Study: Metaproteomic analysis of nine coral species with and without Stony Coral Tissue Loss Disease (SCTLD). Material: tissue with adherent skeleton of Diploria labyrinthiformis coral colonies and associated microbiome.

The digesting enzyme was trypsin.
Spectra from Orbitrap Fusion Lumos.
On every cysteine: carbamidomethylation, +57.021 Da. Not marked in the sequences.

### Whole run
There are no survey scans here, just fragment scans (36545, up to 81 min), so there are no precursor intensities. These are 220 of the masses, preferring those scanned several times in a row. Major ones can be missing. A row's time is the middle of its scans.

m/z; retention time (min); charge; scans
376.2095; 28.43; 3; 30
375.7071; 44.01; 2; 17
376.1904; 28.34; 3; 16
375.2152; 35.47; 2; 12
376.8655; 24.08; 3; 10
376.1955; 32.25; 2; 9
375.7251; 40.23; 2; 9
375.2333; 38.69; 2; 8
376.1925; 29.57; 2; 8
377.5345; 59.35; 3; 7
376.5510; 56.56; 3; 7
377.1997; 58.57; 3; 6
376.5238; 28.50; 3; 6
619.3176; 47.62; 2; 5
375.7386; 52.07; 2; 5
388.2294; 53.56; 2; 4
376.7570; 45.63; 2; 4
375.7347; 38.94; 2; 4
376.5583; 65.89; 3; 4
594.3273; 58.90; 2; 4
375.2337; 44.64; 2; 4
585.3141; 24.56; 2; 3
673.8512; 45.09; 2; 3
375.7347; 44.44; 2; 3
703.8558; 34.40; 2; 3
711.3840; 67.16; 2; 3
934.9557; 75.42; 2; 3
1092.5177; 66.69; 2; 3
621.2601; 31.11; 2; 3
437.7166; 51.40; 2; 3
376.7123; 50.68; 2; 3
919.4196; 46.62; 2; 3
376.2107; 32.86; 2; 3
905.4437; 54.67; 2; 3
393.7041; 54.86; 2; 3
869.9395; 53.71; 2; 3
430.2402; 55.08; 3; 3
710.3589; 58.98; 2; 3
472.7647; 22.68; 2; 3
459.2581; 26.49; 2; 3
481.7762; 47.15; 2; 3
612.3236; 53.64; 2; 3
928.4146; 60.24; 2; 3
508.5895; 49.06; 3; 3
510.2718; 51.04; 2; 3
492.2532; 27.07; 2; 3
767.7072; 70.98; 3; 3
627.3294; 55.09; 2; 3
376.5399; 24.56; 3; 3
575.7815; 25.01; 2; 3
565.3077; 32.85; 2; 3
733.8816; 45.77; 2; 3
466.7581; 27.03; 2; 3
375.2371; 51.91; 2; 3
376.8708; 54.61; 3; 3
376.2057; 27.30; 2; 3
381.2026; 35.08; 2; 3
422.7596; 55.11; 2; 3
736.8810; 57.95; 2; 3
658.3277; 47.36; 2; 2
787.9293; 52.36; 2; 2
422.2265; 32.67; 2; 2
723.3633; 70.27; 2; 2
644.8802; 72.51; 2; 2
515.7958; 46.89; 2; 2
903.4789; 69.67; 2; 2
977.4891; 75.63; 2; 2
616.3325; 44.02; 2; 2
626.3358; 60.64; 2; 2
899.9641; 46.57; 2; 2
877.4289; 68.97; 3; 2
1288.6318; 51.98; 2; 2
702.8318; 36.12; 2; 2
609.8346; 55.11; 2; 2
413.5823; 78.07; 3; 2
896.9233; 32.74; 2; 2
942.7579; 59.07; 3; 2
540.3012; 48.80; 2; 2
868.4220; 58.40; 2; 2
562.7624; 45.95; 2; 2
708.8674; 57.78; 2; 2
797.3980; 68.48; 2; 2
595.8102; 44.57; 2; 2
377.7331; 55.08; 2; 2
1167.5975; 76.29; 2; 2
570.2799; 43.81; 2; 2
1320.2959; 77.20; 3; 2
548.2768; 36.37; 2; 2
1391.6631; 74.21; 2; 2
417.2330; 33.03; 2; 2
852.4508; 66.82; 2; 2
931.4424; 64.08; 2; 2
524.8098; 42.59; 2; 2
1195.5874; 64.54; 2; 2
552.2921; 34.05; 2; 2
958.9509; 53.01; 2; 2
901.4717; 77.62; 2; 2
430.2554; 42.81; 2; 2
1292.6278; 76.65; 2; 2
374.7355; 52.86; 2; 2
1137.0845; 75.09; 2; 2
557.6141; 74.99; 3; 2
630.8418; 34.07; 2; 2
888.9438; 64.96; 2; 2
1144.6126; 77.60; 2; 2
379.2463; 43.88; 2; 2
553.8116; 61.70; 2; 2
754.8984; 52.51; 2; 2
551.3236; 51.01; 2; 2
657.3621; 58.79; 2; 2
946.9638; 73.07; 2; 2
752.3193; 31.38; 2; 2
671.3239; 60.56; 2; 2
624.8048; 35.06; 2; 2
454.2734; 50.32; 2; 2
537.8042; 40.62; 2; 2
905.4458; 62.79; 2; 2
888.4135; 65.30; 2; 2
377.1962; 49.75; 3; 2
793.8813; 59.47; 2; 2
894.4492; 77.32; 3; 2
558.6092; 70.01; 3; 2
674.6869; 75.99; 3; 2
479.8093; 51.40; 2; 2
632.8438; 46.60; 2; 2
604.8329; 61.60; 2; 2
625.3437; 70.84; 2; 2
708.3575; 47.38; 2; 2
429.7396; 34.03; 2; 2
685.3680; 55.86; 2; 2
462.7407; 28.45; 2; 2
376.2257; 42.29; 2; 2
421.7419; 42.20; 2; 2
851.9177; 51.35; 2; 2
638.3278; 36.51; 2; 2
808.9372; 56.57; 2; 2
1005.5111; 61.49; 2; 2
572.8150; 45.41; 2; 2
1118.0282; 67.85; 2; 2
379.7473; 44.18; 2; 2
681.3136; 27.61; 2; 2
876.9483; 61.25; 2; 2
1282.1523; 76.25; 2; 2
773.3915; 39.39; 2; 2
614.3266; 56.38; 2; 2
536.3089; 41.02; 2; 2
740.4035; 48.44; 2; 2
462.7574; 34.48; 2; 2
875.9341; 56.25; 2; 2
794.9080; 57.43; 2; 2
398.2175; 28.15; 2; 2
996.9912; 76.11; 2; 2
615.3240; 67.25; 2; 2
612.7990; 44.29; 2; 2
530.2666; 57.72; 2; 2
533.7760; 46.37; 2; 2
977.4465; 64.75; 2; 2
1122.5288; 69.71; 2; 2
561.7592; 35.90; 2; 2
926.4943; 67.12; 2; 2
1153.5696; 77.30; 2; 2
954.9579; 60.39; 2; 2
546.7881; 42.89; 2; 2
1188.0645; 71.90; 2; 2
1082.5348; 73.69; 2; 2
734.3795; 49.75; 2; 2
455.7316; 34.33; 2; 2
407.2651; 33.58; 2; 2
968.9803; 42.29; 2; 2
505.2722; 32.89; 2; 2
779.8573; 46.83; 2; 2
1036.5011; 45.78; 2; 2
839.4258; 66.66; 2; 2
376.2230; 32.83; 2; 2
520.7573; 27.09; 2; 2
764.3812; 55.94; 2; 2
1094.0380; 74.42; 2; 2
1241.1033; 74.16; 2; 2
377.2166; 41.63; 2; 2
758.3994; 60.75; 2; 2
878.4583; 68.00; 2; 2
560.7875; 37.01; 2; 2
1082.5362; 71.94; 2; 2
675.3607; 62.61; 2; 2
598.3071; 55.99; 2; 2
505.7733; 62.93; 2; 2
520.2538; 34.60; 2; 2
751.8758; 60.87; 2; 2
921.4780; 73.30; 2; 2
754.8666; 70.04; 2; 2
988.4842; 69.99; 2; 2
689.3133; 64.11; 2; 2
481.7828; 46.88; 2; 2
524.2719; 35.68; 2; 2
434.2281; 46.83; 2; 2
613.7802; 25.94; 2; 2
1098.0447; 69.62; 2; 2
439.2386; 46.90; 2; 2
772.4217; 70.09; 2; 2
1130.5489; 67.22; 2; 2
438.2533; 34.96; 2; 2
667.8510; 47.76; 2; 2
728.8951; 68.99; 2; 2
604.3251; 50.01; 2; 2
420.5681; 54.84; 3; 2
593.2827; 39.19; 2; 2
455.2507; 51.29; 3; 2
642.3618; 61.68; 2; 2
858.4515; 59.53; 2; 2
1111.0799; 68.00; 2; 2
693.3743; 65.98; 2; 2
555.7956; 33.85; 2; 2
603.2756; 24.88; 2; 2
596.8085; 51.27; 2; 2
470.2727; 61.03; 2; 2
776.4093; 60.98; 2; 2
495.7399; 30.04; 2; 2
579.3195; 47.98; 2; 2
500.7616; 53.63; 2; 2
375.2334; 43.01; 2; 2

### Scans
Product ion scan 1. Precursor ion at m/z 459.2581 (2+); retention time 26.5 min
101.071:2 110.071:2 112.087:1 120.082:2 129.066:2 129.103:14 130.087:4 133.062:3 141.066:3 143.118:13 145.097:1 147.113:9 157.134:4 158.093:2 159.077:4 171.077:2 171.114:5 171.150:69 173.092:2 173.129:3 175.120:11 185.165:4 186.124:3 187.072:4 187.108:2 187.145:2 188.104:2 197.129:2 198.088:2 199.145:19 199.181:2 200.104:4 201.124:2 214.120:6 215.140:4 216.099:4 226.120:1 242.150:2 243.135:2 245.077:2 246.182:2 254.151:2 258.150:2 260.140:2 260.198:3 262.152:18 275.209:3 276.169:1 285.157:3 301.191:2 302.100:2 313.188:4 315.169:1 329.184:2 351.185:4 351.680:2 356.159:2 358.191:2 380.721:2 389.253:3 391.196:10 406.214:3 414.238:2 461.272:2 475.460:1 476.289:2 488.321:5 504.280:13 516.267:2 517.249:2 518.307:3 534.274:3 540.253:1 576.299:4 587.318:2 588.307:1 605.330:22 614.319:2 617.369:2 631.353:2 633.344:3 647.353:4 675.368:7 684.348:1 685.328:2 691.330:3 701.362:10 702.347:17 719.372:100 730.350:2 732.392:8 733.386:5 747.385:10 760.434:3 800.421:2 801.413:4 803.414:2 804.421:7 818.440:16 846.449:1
What each peak is: 175.120 = y1 +R | 262.152 = y2 +S | 391.196 = y3 +E | 504.280 = y4 +L | 605.330 = y5 +T | 719.372 = y6 +N | 818.440 = y7 +V | 199.145 = b2 +VV | 313.188 = b3 +N | 414.238 = b4 +T | 158.093 = y1-NH3 | 587.318 = y5-H2O | 588.307 = y5-NH3 | 701.362 = y6-H2O | 702.347 = y6-NH3 | 351.185 = y6-H2O++ | 351.680 = y6-NH3++ | 801.413 = y7-NH3 | 171.150 = a2 | 186.124 = VN-CO internal | 187.145 = TL-CO internal | 188.104 = NT-CO internal | 197.129 = TL-H2O internal | 198.088 = NT-H2O internal | 214.120 = VN internal | 215.140 = TL internal | 216.099 = NT internal | 243.135 = LE internal | 315.169 = VNT internal | 329.184 = NTL internal | 112.087 = imm. R-NH3
Possible peptides:
1) VVNTLESR | near certain

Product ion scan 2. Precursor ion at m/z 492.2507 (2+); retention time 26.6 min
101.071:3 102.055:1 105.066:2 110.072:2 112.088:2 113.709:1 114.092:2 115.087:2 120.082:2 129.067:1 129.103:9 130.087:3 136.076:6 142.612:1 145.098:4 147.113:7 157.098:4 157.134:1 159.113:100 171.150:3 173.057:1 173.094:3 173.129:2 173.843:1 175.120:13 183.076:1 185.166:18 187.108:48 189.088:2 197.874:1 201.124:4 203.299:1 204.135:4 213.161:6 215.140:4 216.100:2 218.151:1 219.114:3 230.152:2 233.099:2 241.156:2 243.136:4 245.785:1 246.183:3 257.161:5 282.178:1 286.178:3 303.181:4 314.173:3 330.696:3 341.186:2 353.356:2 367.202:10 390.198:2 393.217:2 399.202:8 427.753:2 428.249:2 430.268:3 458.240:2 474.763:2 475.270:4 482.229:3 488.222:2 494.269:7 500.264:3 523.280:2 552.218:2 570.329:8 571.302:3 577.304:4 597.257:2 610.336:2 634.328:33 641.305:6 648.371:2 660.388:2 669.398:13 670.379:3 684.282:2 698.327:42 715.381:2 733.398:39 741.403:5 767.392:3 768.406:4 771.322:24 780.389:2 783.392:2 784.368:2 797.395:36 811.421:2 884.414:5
What each peak is: 147.113 = y1 +K | 246.183 = y2 +V | 393.217 = y3 +M[+15.9949] | 494.269 = y4 +T | 641.305 = y5 +M[+15.9949] | 698.327 = y6 +G | 797.395 = y7 +V | 399.202 = y7++ | 187.108 = b2 +SV | 286.178 = b3 +V | 129.103 = y1-H2O | 130.087 = y1-NH3 | 430.268 = y4-CH4SO | 577.304 = y5-CH4SO | 634.328 = y6-CH4SO | 733.398 = y7-CH4SO | 367.202 = y7-CH4SO++ | 390.198 = y7-H2O++ | 159.113 = a2 | 157.098 = VG internal
Possible peptides:
1) SVVGM[+15.9949]TM[+15.9949]VK | near certain

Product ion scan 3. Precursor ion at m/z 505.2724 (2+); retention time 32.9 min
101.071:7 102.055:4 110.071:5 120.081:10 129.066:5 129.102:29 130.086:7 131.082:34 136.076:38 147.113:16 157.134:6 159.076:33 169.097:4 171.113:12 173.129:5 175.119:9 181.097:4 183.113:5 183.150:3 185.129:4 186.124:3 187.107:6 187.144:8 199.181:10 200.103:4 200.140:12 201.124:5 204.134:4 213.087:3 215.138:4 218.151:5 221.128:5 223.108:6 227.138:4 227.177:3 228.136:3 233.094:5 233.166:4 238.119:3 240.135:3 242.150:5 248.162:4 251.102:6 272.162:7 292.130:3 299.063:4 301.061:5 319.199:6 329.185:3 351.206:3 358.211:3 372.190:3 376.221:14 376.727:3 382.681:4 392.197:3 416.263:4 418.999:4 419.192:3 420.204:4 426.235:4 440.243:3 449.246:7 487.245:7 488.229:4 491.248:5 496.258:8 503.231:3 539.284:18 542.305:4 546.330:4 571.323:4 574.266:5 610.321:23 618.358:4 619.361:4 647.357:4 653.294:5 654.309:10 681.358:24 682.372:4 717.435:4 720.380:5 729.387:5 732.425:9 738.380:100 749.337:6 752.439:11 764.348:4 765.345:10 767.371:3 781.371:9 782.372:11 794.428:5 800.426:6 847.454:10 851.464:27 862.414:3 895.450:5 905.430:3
What each peak is: 147.113 = y1 +K | 218.151 = y2 +A | 319.199 = y3 +T | 376.221 = y4 +G | 539.284 = y5 +Y | 610.321 = y6 +A | 681.358 = y7 +A | 738.380 = y8 +G | 851.464 = y9 +L | 426.235 = y9++ | 159.076 = b2 +SA | 272.162 = b3 +L | 329.185 = b4 +G | 129.102 = y1-H2O | 130.086 = y1-NH3 | 200.140 = y2-H2O | 201.124 = y2-NH3 | 358.211 = y4-H2O | 131.082 = a2 | 101.071 = GA-CO internal | 129.066 = GA internal | 157.134 = AL-CO internal | 171.113 = LG internal | 185.129 = AL internal | 200.103 = GAA internal | 242.150 = ALG internal | 292.130 = AYG internal | 136.076 = imm. Y
Possible peptides:
1) SALGAAYGTAK | near certain

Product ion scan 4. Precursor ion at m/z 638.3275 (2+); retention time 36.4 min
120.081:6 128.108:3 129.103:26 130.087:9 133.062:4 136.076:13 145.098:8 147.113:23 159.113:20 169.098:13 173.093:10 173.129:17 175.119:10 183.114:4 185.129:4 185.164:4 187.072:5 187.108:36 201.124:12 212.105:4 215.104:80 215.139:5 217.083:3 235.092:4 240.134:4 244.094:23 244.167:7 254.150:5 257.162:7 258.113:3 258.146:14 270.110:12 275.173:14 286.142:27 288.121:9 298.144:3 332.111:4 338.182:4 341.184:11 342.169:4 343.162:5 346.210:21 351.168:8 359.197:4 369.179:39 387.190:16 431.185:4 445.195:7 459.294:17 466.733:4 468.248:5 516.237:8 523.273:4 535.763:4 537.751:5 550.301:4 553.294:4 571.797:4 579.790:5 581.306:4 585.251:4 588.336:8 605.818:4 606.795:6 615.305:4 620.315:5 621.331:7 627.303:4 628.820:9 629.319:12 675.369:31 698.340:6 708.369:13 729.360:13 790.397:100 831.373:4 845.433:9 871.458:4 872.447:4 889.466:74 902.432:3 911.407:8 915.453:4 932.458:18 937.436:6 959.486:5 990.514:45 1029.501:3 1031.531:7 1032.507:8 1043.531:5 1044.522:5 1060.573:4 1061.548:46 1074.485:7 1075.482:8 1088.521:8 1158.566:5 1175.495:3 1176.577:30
What each peak is: 147.113 = y1 +K | 275.173 = y2 +Q | 346.210 = y3 +A | 459.294 = y4 +L | 790.397 = y7 +ESD | 889.466 = y8 +V | 990.514 = y9 +T | 1061.548 = y10 +A | 1176.577 = y11 +D | 215.104 = b2 +VD | 286.142 = b3 +A | 387.190 = b4 +T | 615.305 = b6 +VE | 129.103 = y1-H2O | 130.087 = y1-NH3 | 257.162 = y2-H2O | 871.458 = y8-H2O | 872.447 = y8-NH3 | 1044.522 = y10-NH3 | 1158.566 = y11-H2O | 579.790 = y11-H2O++ | 369.179 = b4-H2O | 468.248 = b5-H2O | 187.108 = a2 | 258.146 = a3 | 359.197 = a4 | 629.319 = precursor-H2O++ | 145.098 = AT-CO internal | 173.093 = AT internal | 173.129 = TV-CO internal | 183.114 = TV-H2O internal | 185.129 = LA internal | 187.072 = DA internal | 201.124 = TV internal | 217.083 = ES internal | 270.110 = DAT-H2O internal | 288.121 = DAT internal | 332.111 = ESD internal | 445.195 = ESDL internal
Possible peptides:
1) VDATVESDLAQK | near certain

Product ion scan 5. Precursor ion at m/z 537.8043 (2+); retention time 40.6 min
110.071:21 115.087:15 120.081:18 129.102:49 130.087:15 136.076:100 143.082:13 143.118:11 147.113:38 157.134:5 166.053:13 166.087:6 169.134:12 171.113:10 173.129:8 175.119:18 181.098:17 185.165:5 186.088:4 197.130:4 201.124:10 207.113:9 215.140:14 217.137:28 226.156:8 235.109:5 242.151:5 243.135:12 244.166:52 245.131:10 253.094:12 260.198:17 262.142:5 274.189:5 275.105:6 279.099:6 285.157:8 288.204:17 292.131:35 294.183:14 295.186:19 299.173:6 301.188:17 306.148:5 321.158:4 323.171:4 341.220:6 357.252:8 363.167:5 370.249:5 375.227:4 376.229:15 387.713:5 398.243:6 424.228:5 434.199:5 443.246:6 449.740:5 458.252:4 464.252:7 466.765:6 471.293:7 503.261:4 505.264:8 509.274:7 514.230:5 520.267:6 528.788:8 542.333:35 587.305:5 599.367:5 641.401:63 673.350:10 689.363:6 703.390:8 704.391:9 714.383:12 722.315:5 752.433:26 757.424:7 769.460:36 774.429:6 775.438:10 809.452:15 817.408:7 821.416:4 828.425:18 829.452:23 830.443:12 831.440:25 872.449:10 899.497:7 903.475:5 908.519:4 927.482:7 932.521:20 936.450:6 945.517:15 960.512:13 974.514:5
What each peak is: 147.113 = y1 +K | 244.166 = y2 +P | 357.252 = y3 +L | 471.293 = y4 +N | 542.333 = y5 +A | 641.401 = y6 +V | 769.460 = y7 +Q | 932.521 = y8 +Y | 466.765 = y8++ | 143.082 = b2 +AA | 306.148 = b3 +Y | 434.199 = b4 +Q | 831.440 = b8 | 129.102 = y1-H2O | 130.087 = y1-NH3 | 226.156 = y2-H2O | 752.433 = y7-NH3 | 458.252 = y8-NH3++ | 115.087 = a2 | 285.157 = VAN internal | 299.173 = QVA internal | 363.167 = AYQ internal | 398.243 = VANL internal | 136.076 = imm. Y
Possible peptides:
1) AAYQVANLPK | near certain

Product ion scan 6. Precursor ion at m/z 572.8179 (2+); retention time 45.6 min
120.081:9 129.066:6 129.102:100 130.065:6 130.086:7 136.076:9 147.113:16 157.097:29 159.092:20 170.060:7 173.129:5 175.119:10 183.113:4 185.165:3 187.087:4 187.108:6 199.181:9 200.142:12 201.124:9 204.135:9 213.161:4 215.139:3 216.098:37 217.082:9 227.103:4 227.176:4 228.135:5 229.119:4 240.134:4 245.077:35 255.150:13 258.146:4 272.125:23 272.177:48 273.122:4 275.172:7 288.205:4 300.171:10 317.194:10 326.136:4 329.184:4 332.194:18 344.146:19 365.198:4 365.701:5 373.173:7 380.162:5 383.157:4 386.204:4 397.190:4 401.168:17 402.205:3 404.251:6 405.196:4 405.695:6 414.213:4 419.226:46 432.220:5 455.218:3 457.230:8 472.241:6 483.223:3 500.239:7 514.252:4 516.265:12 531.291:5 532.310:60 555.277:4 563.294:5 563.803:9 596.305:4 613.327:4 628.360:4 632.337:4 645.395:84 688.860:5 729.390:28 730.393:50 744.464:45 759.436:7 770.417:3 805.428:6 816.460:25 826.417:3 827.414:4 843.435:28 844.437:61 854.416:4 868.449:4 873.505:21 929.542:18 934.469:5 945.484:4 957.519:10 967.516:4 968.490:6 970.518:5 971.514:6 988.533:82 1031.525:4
What each peak is: 147.113 = y1 +K | 275.172 = y2 +Q | 332.194 = y3 +G | 419.226 = y4 +S | 532.310 = y5 +I | 645.395 = y6 +L | 744.464 = y7 +V | 873.505 = y8 +E | 988.533 = y9 +D | 157.097 = b2 +GV | 272.125 = b3 +D | 401.168 = b4 +E | 500.239 = b5 +V | 613.327 = b6 +L | 130.086 = y1-NH3 | 258.146 = y2-NH3 | 970.518 = y9-H2O | 971.514 = y9-NH3 | 383.157 = b4-H2O | 129.102 = a2 | 373.173 = a4 | 472.241 = a5 | 173.129 = IS-CO internal | 183.113 = IS-H2O internal | 185.165 = VL-CO internal | 199.181 = LI-CO internal | 201.124 = IS internal | 213.161 = VL internal | 217.082 = DE-CO internal | 227.176 = LI internal | 229.119 = EV internal | 245.077 = DE internal | 273.122 = SGQ internal | 326.136 = VDE-H2O internal | 344.146 = VDE internal | 386.204 = ISGQ internal | 457.230 = DEVL internal
Possible peptides:
1) GVDEVLISGQK | near certain

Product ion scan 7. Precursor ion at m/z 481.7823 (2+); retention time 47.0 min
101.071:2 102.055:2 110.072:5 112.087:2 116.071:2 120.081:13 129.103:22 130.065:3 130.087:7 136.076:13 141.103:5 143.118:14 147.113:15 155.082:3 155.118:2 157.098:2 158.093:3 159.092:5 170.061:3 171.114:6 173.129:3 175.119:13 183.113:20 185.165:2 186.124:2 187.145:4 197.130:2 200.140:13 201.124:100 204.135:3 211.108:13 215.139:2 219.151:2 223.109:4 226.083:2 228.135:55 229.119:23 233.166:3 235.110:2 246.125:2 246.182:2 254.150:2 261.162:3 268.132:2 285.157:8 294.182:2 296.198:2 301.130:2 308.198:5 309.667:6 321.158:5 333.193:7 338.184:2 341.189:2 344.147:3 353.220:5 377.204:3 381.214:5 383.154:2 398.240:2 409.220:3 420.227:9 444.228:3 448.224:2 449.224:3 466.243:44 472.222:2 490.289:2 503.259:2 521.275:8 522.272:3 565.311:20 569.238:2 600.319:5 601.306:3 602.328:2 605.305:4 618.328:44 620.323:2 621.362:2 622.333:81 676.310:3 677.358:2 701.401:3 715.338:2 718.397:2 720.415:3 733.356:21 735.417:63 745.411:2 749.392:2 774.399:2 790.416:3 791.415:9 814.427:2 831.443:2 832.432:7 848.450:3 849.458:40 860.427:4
What each peak is: 175.119 = y1 +R | 338.184 = y2 +Y | 409.220 = y3 +A | 466.243 = y4 +G | 565.311 = y5 +V | 622.333 = y6 +G | 735.417 = y7 +L | 849.458 = y8 +N | 228.135 = b2 +IN | 398.240 = b4 +LG | 158.093 = y1-NH3 | 321.158 = y2-NH3 | 605.305 = y6-NH3 | 718.397 = y7-NH3 | 832.432 = y8-NH3 | 211.108 = b2-NH3 | 381.214 = b4-NH3 | 200.140 = a2 | 129.103 = GV-CO internal | 143.118 = LG-CO internal | 157.098 = GV internal | 171.114 = LG internal | 235.110 = AY internal | 285.157 = NLG internal | 112.087 = imm. R-NH3 | 136.076 = imm. Y
Possible peptides:
1) INLGVGAYR | very likely

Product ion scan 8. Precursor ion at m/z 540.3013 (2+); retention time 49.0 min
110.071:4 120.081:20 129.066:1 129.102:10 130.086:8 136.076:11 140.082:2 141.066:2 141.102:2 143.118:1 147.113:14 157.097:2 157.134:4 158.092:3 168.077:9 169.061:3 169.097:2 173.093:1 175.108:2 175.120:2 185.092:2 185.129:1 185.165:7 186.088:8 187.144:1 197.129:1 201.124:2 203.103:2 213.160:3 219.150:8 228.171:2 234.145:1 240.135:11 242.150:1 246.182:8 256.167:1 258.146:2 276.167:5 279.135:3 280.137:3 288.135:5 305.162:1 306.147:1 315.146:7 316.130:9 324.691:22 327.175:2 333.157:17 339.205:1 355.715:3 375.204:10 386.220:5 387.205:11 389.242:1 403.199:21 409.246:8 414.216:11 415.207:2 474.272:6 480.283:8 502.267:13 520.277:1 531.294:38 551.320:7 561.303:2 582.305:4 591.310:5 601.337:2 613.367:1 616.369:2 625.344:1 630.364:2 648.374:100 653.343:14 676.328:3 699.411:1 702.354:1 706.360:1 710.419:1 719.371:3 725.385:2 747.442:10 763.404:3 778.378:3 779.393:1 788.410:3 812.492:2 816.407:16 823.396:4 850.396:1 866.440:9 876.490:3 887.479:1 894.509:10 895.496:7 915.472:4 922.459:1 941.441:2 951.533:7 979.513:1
What each peak is: 147.113 = y1 +K | 246.182 = y2 +V | 409.246 = y3 +Y | 480.283 = y4 +A | 551.320 = y5 +A | 276.167 = y5++ | 648.374 = y6 +P | 324.691 = y6++ | 747.442 = y7 +V | 894.509 = y8 +F | 951.533 = y9 +G | 186.088 = b2 +QG | 333.157 = b3 +F | 129.102 = y1-H2O | 130.086 = y1-NH3 | 228.171 = y2-H2O | 168.077 = b2-H2O | 169.061 = b2-NH3 | 315.146 = b3-H2O | 316.130 = b3-NH3 | 414.216 = b4-H2O | 582.305 = b6-H2O | 653.343 = b7-H2O | 816.407 = b8-H2O | 915.472 = b9-H2O | 158.092 = a2 | 305.162 = a3 | 531.294 = precursor-H2O++ | 141.102 = PA-CO internal | 169.097 = PA internal | 197.129 = VP internal | 240.135 = PAA internal | 306.147 = AAY internal | 339.205 = VPAA internal | 403.199 = PAAY internal | 502.267 = PAAYV internal | 120.081 = imm. F | 136.076 = imm. Y
Possible peptides:
1) QGFVPAAYVK | near certain

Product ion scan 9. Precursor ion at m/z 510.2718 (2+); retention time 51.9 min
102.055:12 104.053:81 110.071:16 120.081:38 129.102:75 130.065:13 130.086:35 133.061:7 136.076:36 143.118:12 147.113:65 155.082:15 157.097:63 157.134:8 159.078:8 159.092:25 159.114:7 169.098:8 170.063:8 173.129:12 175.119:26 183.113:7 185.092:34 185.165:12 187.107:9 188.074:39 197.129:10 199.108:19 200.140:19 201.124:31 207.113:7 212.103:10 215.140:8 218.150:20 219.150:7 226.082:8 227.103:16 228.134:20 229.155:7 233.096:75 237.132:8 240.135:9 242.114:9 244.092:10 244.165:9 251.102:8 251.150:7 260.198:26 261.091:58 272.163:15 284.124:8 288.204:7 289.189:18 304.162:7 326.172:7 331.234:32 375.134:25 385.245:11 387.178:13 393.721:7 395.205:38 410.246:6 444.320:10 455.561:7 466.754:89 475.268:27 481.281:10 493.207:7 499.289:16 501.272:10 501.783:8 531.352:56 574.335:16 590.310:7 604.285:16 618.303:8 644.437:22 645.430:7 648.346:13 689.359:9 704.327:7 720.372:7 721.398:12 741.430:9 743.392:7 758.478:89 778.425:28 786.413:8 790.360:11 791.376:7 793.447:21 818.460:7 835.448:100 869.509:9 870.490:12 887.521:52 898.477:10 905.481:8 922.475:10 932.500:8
What each peak is: 147.113 = y1 +K | 218.150 = y2 +A | 289.189 = y3 +A | 475.268 = y4 +W | 574.335 = y5 +V | 721.398 = y6 +F | 778.425 = y7 +G | 835.448 = y8 +G | 932.500 = y9 +P | 466.754 = y9++ | 185.092 = b2 +SP | 242.114 = b3 +G | 129.102 = y1-H2O | 130.086 = y1-NH3 | 200.140 = y2-H2O | 201.124 = y2-NH3 | 272.163 = y3-NH3 | 157.097 = a2 | 212.103 = PGG internal | 120.081 = imm. F | 159.092 = imm. W
Possible peptides:
1) SPGGFVWAAK | near certain

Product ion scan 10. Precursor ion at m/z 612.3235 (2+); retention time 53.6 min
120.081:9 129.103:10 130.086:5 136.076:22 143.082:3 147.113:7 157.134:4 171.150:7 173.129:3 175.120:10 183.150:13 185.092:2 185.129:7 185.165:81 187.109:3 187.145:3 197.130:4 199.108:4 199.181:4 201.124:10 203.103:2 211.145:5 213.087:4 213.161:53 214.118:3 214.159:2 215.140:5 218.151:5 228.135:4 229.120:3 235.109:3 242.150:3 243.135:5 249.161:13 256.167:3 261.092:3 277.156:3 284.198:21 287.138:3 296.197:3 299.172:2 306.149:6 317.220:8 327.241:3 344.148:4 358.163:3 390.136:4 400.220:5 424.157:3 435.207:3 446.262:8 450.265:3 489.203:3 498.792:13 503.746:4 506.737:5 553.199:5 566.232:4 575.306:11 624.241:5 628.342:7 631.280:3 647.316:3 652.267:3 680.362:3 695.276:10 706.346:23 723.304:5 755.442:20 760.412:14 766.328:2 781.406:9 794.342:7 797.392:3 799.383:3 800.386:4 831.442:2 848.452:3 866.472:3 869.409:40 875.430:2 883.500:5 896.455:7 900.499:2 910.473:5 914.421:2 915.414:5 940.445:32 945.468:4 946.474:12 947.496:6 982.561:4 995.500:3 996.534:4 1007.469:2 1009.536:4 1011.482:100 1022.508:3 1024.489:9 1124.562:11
What each peak is: 147.113 = y1 +K | 218.151 = y2 +A | 317.220 = y3 +V | 446.262 = y4 +E | 575.306 = y5 +E | 706.346 = y6 +M | 869.409 = y7 +Y | 435.207 = y7++ | 940.445 = y8 +A | 1011.482 = y9 +A | 1124.562 = y10 +L | 213.161 = b2 +VL | 284.198 = b3 +A | 129.103 = y1-H2O | 130.086 = y1-NH3 | 201.124 = y2-NH3 | 185.165 = a2 | 143.082 = AA internal | 157.134 = LA-CO internal | 185.129 = LA internal | 229.120 = EV internal | 235.109 = AY internal | 256.167 = LAA internal | 261.092 = ME internal | 358.163 = EEV internal | 390.136 = MEE internal | 424.157 = YME internal | 489.203 = MEEV internal | 553.199 = YMEE internal | 136.076 = imm. Y
Possible peptides:
1) VLAAYMEEVAK | near certain

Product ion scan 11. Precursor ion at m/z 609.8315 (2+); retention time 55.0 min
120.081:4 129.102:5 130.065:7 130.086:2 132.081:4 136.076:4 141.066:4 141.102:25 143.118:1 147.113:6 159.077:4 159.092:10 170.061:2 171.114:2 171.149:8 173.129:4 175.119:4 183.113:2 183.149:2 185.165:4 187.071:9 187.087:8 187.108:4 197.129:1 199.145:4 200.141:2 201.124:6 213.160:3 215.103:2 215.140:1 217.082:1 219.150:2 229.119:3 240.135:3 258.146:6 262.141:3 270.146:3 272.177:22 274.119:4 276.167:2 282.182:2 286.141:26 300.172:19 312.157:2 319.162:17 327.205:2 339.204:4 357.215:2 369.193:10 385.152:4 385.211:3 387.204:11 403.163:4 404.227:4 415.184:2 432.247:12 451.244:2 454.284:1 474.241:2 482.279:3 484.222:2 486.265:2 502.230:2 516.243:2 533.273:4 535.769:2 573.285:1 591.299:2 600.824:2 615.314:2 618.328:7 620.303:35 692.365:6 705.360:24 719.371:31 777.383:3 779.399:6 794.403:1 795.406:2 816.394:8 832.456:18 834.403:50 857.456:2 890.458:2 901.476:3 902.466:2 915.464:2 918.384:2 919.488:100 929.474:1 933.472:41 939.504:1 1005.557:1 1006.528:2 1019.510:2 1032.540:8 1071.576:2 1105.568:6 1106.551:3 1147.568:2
What each peak is: 175.119 = y1 +R | 276.167 = y2 +T | 404.227 = y3 +Q | 533.273 = y4 +E | 620.303 = y5 +S | 719.371 = y6 +V | 832.456 = y7 +L | 919.488 = y8 +S | 1105.568 = y9 +W | 300.172 = b2 +LW | 387.204 = b3 +S | 516.243 = y4-NH3 | 901.476 = y8-H2O | 902.466 = y8-NH3 | 451.244 = y8-H2O++ | 369.193 = b3-H2O | 482.279 = b4-H2O | 272.177 = a2 | 600.824 = precursor-H2O++ | 173.129 = SL-CO internal | 183.113 = SL-H2O internal | 185.165 = LV-CO internal | 187.108 = VS internal | 201.124 = SL internal | 213.160 = LV internal | 217.082 = SE internal | 274.119 = WS internal | 159.092 = imm. W
Possible peptides:
1) LWSLVSEQTR | near certain

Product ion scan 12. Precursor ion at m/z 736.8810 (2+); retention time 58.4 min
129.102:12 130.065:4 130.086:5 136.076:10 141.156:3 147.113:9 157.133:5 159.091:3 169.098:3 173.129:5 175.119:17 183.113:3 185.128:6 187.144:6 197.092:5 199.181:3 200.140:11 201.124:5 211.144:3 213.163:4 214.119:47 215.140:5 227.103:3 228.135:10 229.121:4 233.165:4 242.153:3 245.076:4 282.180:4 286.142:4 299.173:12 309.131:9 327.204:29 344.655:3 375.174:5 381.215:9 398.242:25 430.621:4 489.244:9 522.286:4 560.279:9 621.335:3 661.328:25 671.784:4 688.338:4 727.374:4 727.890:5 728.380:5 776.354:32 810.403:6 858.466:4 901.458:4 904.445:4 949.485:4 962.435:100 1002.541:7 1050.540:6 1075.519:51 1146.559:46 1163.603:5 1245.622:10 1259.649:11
What each peak is: 175.119 = y1 +R | 489.244 = y4 +GQE | 560.279 = y5 +A | 661.328 = y6 +T | 776.354 = y7 +D | 962.435 = y8 +W | 1075.519 = y9 +I | 1146.559 = y10 +A | 1259.649 = y11 +I | 214.119 = b2 +VN | 327.204 = b3 +I | 398.242 = b4 +A | 197.092 = b2-NH3 | 381.215 = b4-NH3 | 157.133 = IA-CO internal | 185.128 = IA internal | 200.140 = NI-CO internal | 228.135 = NI internal | 299.173 = NIA internal | 159.091 = imm. W
Possible peptides:
1) VNIAIWDTAGQER | likely
2) VNLAIWDTAGQER | long shot
Leucine and isoleucine cannot be told apart here.

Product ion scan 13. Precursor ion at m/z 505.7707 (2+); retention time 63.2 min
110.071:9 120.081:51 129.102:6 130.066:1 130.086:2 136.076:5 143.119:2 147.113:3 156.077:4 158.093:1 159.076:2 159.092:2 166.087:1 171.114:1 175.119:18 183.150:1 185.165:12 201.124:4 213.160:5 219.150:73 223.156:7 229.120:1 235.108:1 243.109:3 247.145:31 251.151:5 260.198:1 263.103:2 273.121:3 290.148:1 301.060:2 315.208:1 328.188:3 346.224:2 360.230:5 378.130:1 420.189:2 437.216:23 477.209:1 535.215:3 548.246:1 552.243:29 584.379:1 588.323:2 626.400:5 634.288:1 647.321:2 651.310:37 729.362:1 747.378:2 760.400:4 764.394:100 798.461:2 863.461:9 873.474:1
What each peak is: 175.119 = y1 +R | 290.148 = y2 +D | 437.216 = y3 +F | 552.243 = y4 +D | 651.310 = y5 +V | 764.394 = y6 +L | 863.461 = y7 +V | 247.145 = b2 +FV | 360.230 = b3 +L | 158.093 = y1-NH3 | 273.121 = y2-NH3 | 420.189 = y3-NH3 | 535.215 = y4-NH3 | 634.288 = y5-NH3 | 219.150 = a2 | 185.165 = VL-CO internal | 213.160 = VL internal | 235.108 = DF-CO internal | 263.103 = DF internal | 328.188 = LVD internal | 378.130 = DFD internal | 120.081 = imm. F
Possible peptides:
1) FVLVDFDR | near certain

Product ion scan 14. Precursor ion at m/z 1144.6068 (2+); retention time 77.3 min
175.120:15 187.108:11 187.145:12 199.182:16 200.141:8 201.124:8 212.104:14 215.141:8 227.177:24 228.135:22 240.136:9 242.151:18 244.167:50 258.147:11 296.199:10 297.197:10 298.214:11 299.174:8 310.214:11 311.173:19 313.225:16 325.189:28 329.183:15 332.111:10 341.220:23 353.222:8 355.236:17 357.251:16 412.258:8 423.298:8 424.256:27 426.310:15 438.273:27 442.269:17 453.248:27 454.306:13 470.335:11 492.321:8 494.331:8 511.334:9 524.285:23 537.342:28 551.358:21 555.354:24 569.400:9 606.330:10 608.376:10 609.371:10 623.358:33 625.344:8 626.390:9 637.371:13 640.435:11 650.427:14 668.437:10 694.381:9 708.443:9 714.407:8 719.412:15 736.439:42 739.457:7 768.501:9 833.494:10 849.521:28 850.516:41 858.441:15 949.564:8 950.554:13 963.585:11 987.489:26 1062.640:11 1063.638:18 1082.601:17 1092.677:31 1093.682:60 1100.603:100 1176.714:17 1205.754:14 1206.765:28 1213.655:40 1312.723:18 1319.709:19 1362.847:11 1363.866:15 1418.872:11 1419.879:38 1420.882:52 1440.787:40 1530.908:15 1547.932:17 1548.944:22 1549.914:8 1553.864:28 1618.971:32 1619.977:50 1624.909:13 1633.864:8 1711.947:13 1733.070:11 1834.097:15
What each peak is: 175.120 = y1 +R | 858.441 = y7 | 987.489 = y8 +E | 1213.655 = y10 +LI | 1312.723 = y11 +V | 1440.787 = y12 +Q | 1553.864 = y13 +I | 1624.909 = y14 +A | 1711.947 = y15 +S
Possible peptides:
1) FDVNTSAIQVLIENVQNLDR | very likely

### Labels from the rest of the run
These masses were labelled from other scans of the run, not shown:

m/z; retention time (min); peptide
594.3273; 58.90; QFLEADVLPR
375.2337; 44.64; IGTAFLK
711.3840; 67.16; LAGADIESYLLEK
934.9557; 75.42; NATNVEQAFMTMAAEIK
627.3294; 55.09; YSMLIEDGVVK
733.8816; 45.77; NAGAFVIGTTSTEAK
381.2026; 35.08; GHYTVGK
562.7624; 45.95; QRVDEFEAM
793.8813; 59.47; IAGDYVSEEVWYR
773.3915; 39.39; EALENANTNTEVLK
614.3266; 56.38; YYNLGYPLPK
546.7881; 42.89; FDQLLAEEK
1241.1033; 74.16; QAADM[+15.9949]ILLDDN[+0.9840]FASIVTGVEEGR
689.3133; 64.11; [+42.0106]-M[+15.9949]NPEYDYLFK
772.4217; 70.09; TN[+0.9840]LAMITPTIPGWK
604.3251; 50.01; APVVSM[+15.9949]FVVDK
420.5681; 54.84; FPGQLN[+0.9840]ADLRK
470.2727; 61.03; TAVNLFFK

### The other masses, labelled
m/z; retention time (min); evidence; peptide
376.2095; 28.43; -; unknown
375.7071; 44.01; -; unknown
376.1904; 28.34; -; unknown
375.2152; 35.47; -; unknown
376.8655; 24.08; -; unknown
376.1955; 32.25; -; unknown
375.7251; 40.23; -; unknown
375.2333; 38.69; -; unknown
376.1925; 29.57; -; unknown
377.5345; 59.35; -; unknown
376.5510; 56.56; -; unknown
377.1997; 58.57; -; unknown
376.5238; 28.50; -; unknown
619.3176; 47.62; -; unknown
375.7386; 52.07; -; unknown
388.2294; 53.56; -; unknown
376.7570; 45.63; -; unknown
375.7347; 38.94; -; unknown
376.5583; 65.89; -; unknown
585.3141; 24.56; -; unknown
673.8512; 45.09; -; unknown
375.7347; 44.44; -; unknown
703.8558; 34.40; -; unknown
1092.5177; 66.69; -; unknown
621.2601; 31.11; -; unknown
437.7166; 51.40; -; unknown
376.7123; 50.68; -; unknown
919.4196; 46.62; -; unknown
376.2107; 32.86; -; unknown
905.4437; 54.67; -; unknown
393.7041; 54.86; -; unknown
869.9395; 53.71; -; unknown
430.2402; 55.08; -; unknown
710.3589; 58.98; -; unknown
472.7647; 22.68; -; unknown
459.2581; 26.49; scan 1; VVNTLESR
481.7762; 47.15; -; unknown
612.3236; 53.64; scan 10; VLAAYMEEVAK
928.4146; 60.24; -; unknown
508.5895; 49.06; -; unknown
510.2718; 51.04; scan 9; SPGGFVWAAK
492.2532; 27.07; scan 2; SVVGM[+15.9949]TM[+15.9949]VK
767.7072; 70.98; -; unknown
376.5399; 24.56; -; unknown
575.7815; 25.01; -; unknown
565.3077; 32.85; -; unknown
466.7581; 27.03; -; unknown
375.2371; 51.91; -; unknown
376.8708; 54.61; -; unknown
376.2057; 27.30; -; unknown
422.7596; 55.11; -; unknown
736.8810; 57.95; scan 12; VNIAIWDTAGQER (I or L uncertain)
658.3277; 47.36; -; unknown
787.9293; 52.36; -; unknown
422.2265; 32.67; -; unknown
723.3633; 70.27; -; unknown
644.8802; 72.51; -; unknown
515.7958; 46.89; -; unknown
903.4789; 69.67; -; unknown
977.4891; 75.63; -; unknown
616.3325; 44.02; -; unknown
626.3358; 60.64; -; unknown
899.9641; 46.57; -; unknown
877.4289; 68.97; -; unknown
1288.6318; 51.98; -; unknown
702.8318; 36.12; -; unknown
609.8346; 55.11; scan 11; LWSLVSEQTR
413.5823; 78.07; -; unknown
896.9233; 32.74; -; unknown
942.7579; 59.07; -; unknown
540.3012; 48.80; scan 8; QGFVPAAYVK
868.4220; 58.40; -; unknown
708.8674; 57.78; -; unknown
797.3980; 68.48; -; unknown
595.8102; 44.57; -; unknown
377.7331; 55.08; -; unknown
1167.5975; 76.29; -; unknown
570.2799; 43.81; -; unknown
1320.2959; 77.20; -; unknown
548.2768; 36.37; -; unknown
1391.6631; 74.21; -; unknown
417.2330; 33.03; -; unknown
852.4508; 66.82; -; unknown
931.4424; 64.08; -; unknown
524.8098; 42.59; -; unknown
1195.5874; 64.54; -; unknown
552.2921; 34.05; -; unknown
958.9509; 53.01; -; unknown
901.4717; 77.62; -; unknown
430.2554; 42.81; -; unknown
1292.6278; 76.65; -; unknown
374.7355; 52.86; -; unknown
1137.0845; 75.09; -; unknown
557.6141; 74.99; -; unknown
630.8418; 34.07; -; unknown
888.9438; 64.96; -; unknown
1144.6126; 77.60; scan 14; FDVNTSAIQVLIENVQNLDR
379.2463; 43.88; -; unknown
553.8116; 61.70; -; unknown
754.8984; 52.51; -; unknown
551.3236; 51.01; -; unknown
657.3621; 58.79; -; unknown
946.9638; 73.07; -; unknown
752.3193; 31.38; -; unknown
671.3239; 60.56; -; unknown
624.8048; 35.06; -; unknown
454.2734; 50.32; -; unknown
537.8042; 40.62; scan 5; AAYQVANLPK
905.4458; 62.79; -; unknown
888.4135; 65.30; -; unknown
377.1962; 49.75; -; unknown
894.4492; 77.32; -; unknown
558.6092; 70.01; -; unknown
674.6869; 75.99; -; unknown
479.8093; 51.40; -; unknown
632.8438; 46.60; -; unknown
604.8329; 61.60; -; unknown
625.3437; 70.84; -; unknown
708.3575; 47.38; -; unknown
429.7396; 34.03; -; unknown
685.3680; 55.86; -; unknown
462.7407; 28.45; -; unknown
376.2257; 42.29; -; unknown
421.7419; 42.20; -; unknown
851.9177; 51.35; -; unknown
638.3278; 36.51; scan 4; VDATVESDLAQK
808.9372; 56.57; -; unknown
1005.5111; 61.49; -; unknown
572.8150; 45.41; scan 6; GVDEVLISGQK
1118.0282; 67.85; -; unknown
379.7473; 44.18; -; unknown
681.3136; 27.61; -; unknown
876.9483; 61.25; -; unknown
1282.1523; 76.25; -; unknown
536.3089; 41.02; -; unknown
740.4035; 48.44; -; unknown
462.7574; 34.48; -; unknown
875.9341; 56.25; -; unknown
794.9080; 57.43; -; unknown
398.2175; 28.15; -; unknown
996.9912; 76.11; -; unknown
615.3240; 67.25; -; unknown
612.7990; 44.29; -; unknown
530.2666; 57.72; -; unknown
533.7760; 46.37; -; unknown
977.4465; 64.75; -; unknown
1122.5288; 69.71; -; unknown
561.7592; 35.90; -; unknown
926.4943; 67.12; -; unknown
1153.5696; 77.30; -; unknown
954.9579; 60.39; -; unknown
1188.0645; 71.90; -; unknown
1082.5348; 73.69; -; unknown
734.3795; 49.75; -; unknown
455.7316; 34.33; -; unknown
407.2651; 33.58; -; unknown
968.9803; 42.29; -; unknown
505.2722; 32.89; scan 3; SALGAAYGTAK
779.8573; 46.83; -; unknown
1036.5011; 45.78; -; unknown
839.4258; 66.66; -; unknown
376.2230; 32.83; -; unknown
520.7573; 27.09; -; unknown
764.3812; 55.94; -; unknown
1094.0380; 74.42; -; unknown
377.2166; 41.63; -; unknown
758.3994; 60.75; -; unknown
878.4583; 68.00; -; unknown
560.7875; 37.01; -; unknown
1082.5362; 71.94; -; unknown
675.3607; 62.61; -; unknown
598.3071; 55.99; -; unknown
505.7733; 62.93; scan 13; FVLVDFDR
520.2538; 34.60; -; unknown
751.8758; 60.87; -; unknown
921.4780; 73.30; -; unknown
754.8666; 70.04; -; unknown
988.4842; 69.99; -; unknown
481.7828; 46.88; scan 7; INLGVGAYR
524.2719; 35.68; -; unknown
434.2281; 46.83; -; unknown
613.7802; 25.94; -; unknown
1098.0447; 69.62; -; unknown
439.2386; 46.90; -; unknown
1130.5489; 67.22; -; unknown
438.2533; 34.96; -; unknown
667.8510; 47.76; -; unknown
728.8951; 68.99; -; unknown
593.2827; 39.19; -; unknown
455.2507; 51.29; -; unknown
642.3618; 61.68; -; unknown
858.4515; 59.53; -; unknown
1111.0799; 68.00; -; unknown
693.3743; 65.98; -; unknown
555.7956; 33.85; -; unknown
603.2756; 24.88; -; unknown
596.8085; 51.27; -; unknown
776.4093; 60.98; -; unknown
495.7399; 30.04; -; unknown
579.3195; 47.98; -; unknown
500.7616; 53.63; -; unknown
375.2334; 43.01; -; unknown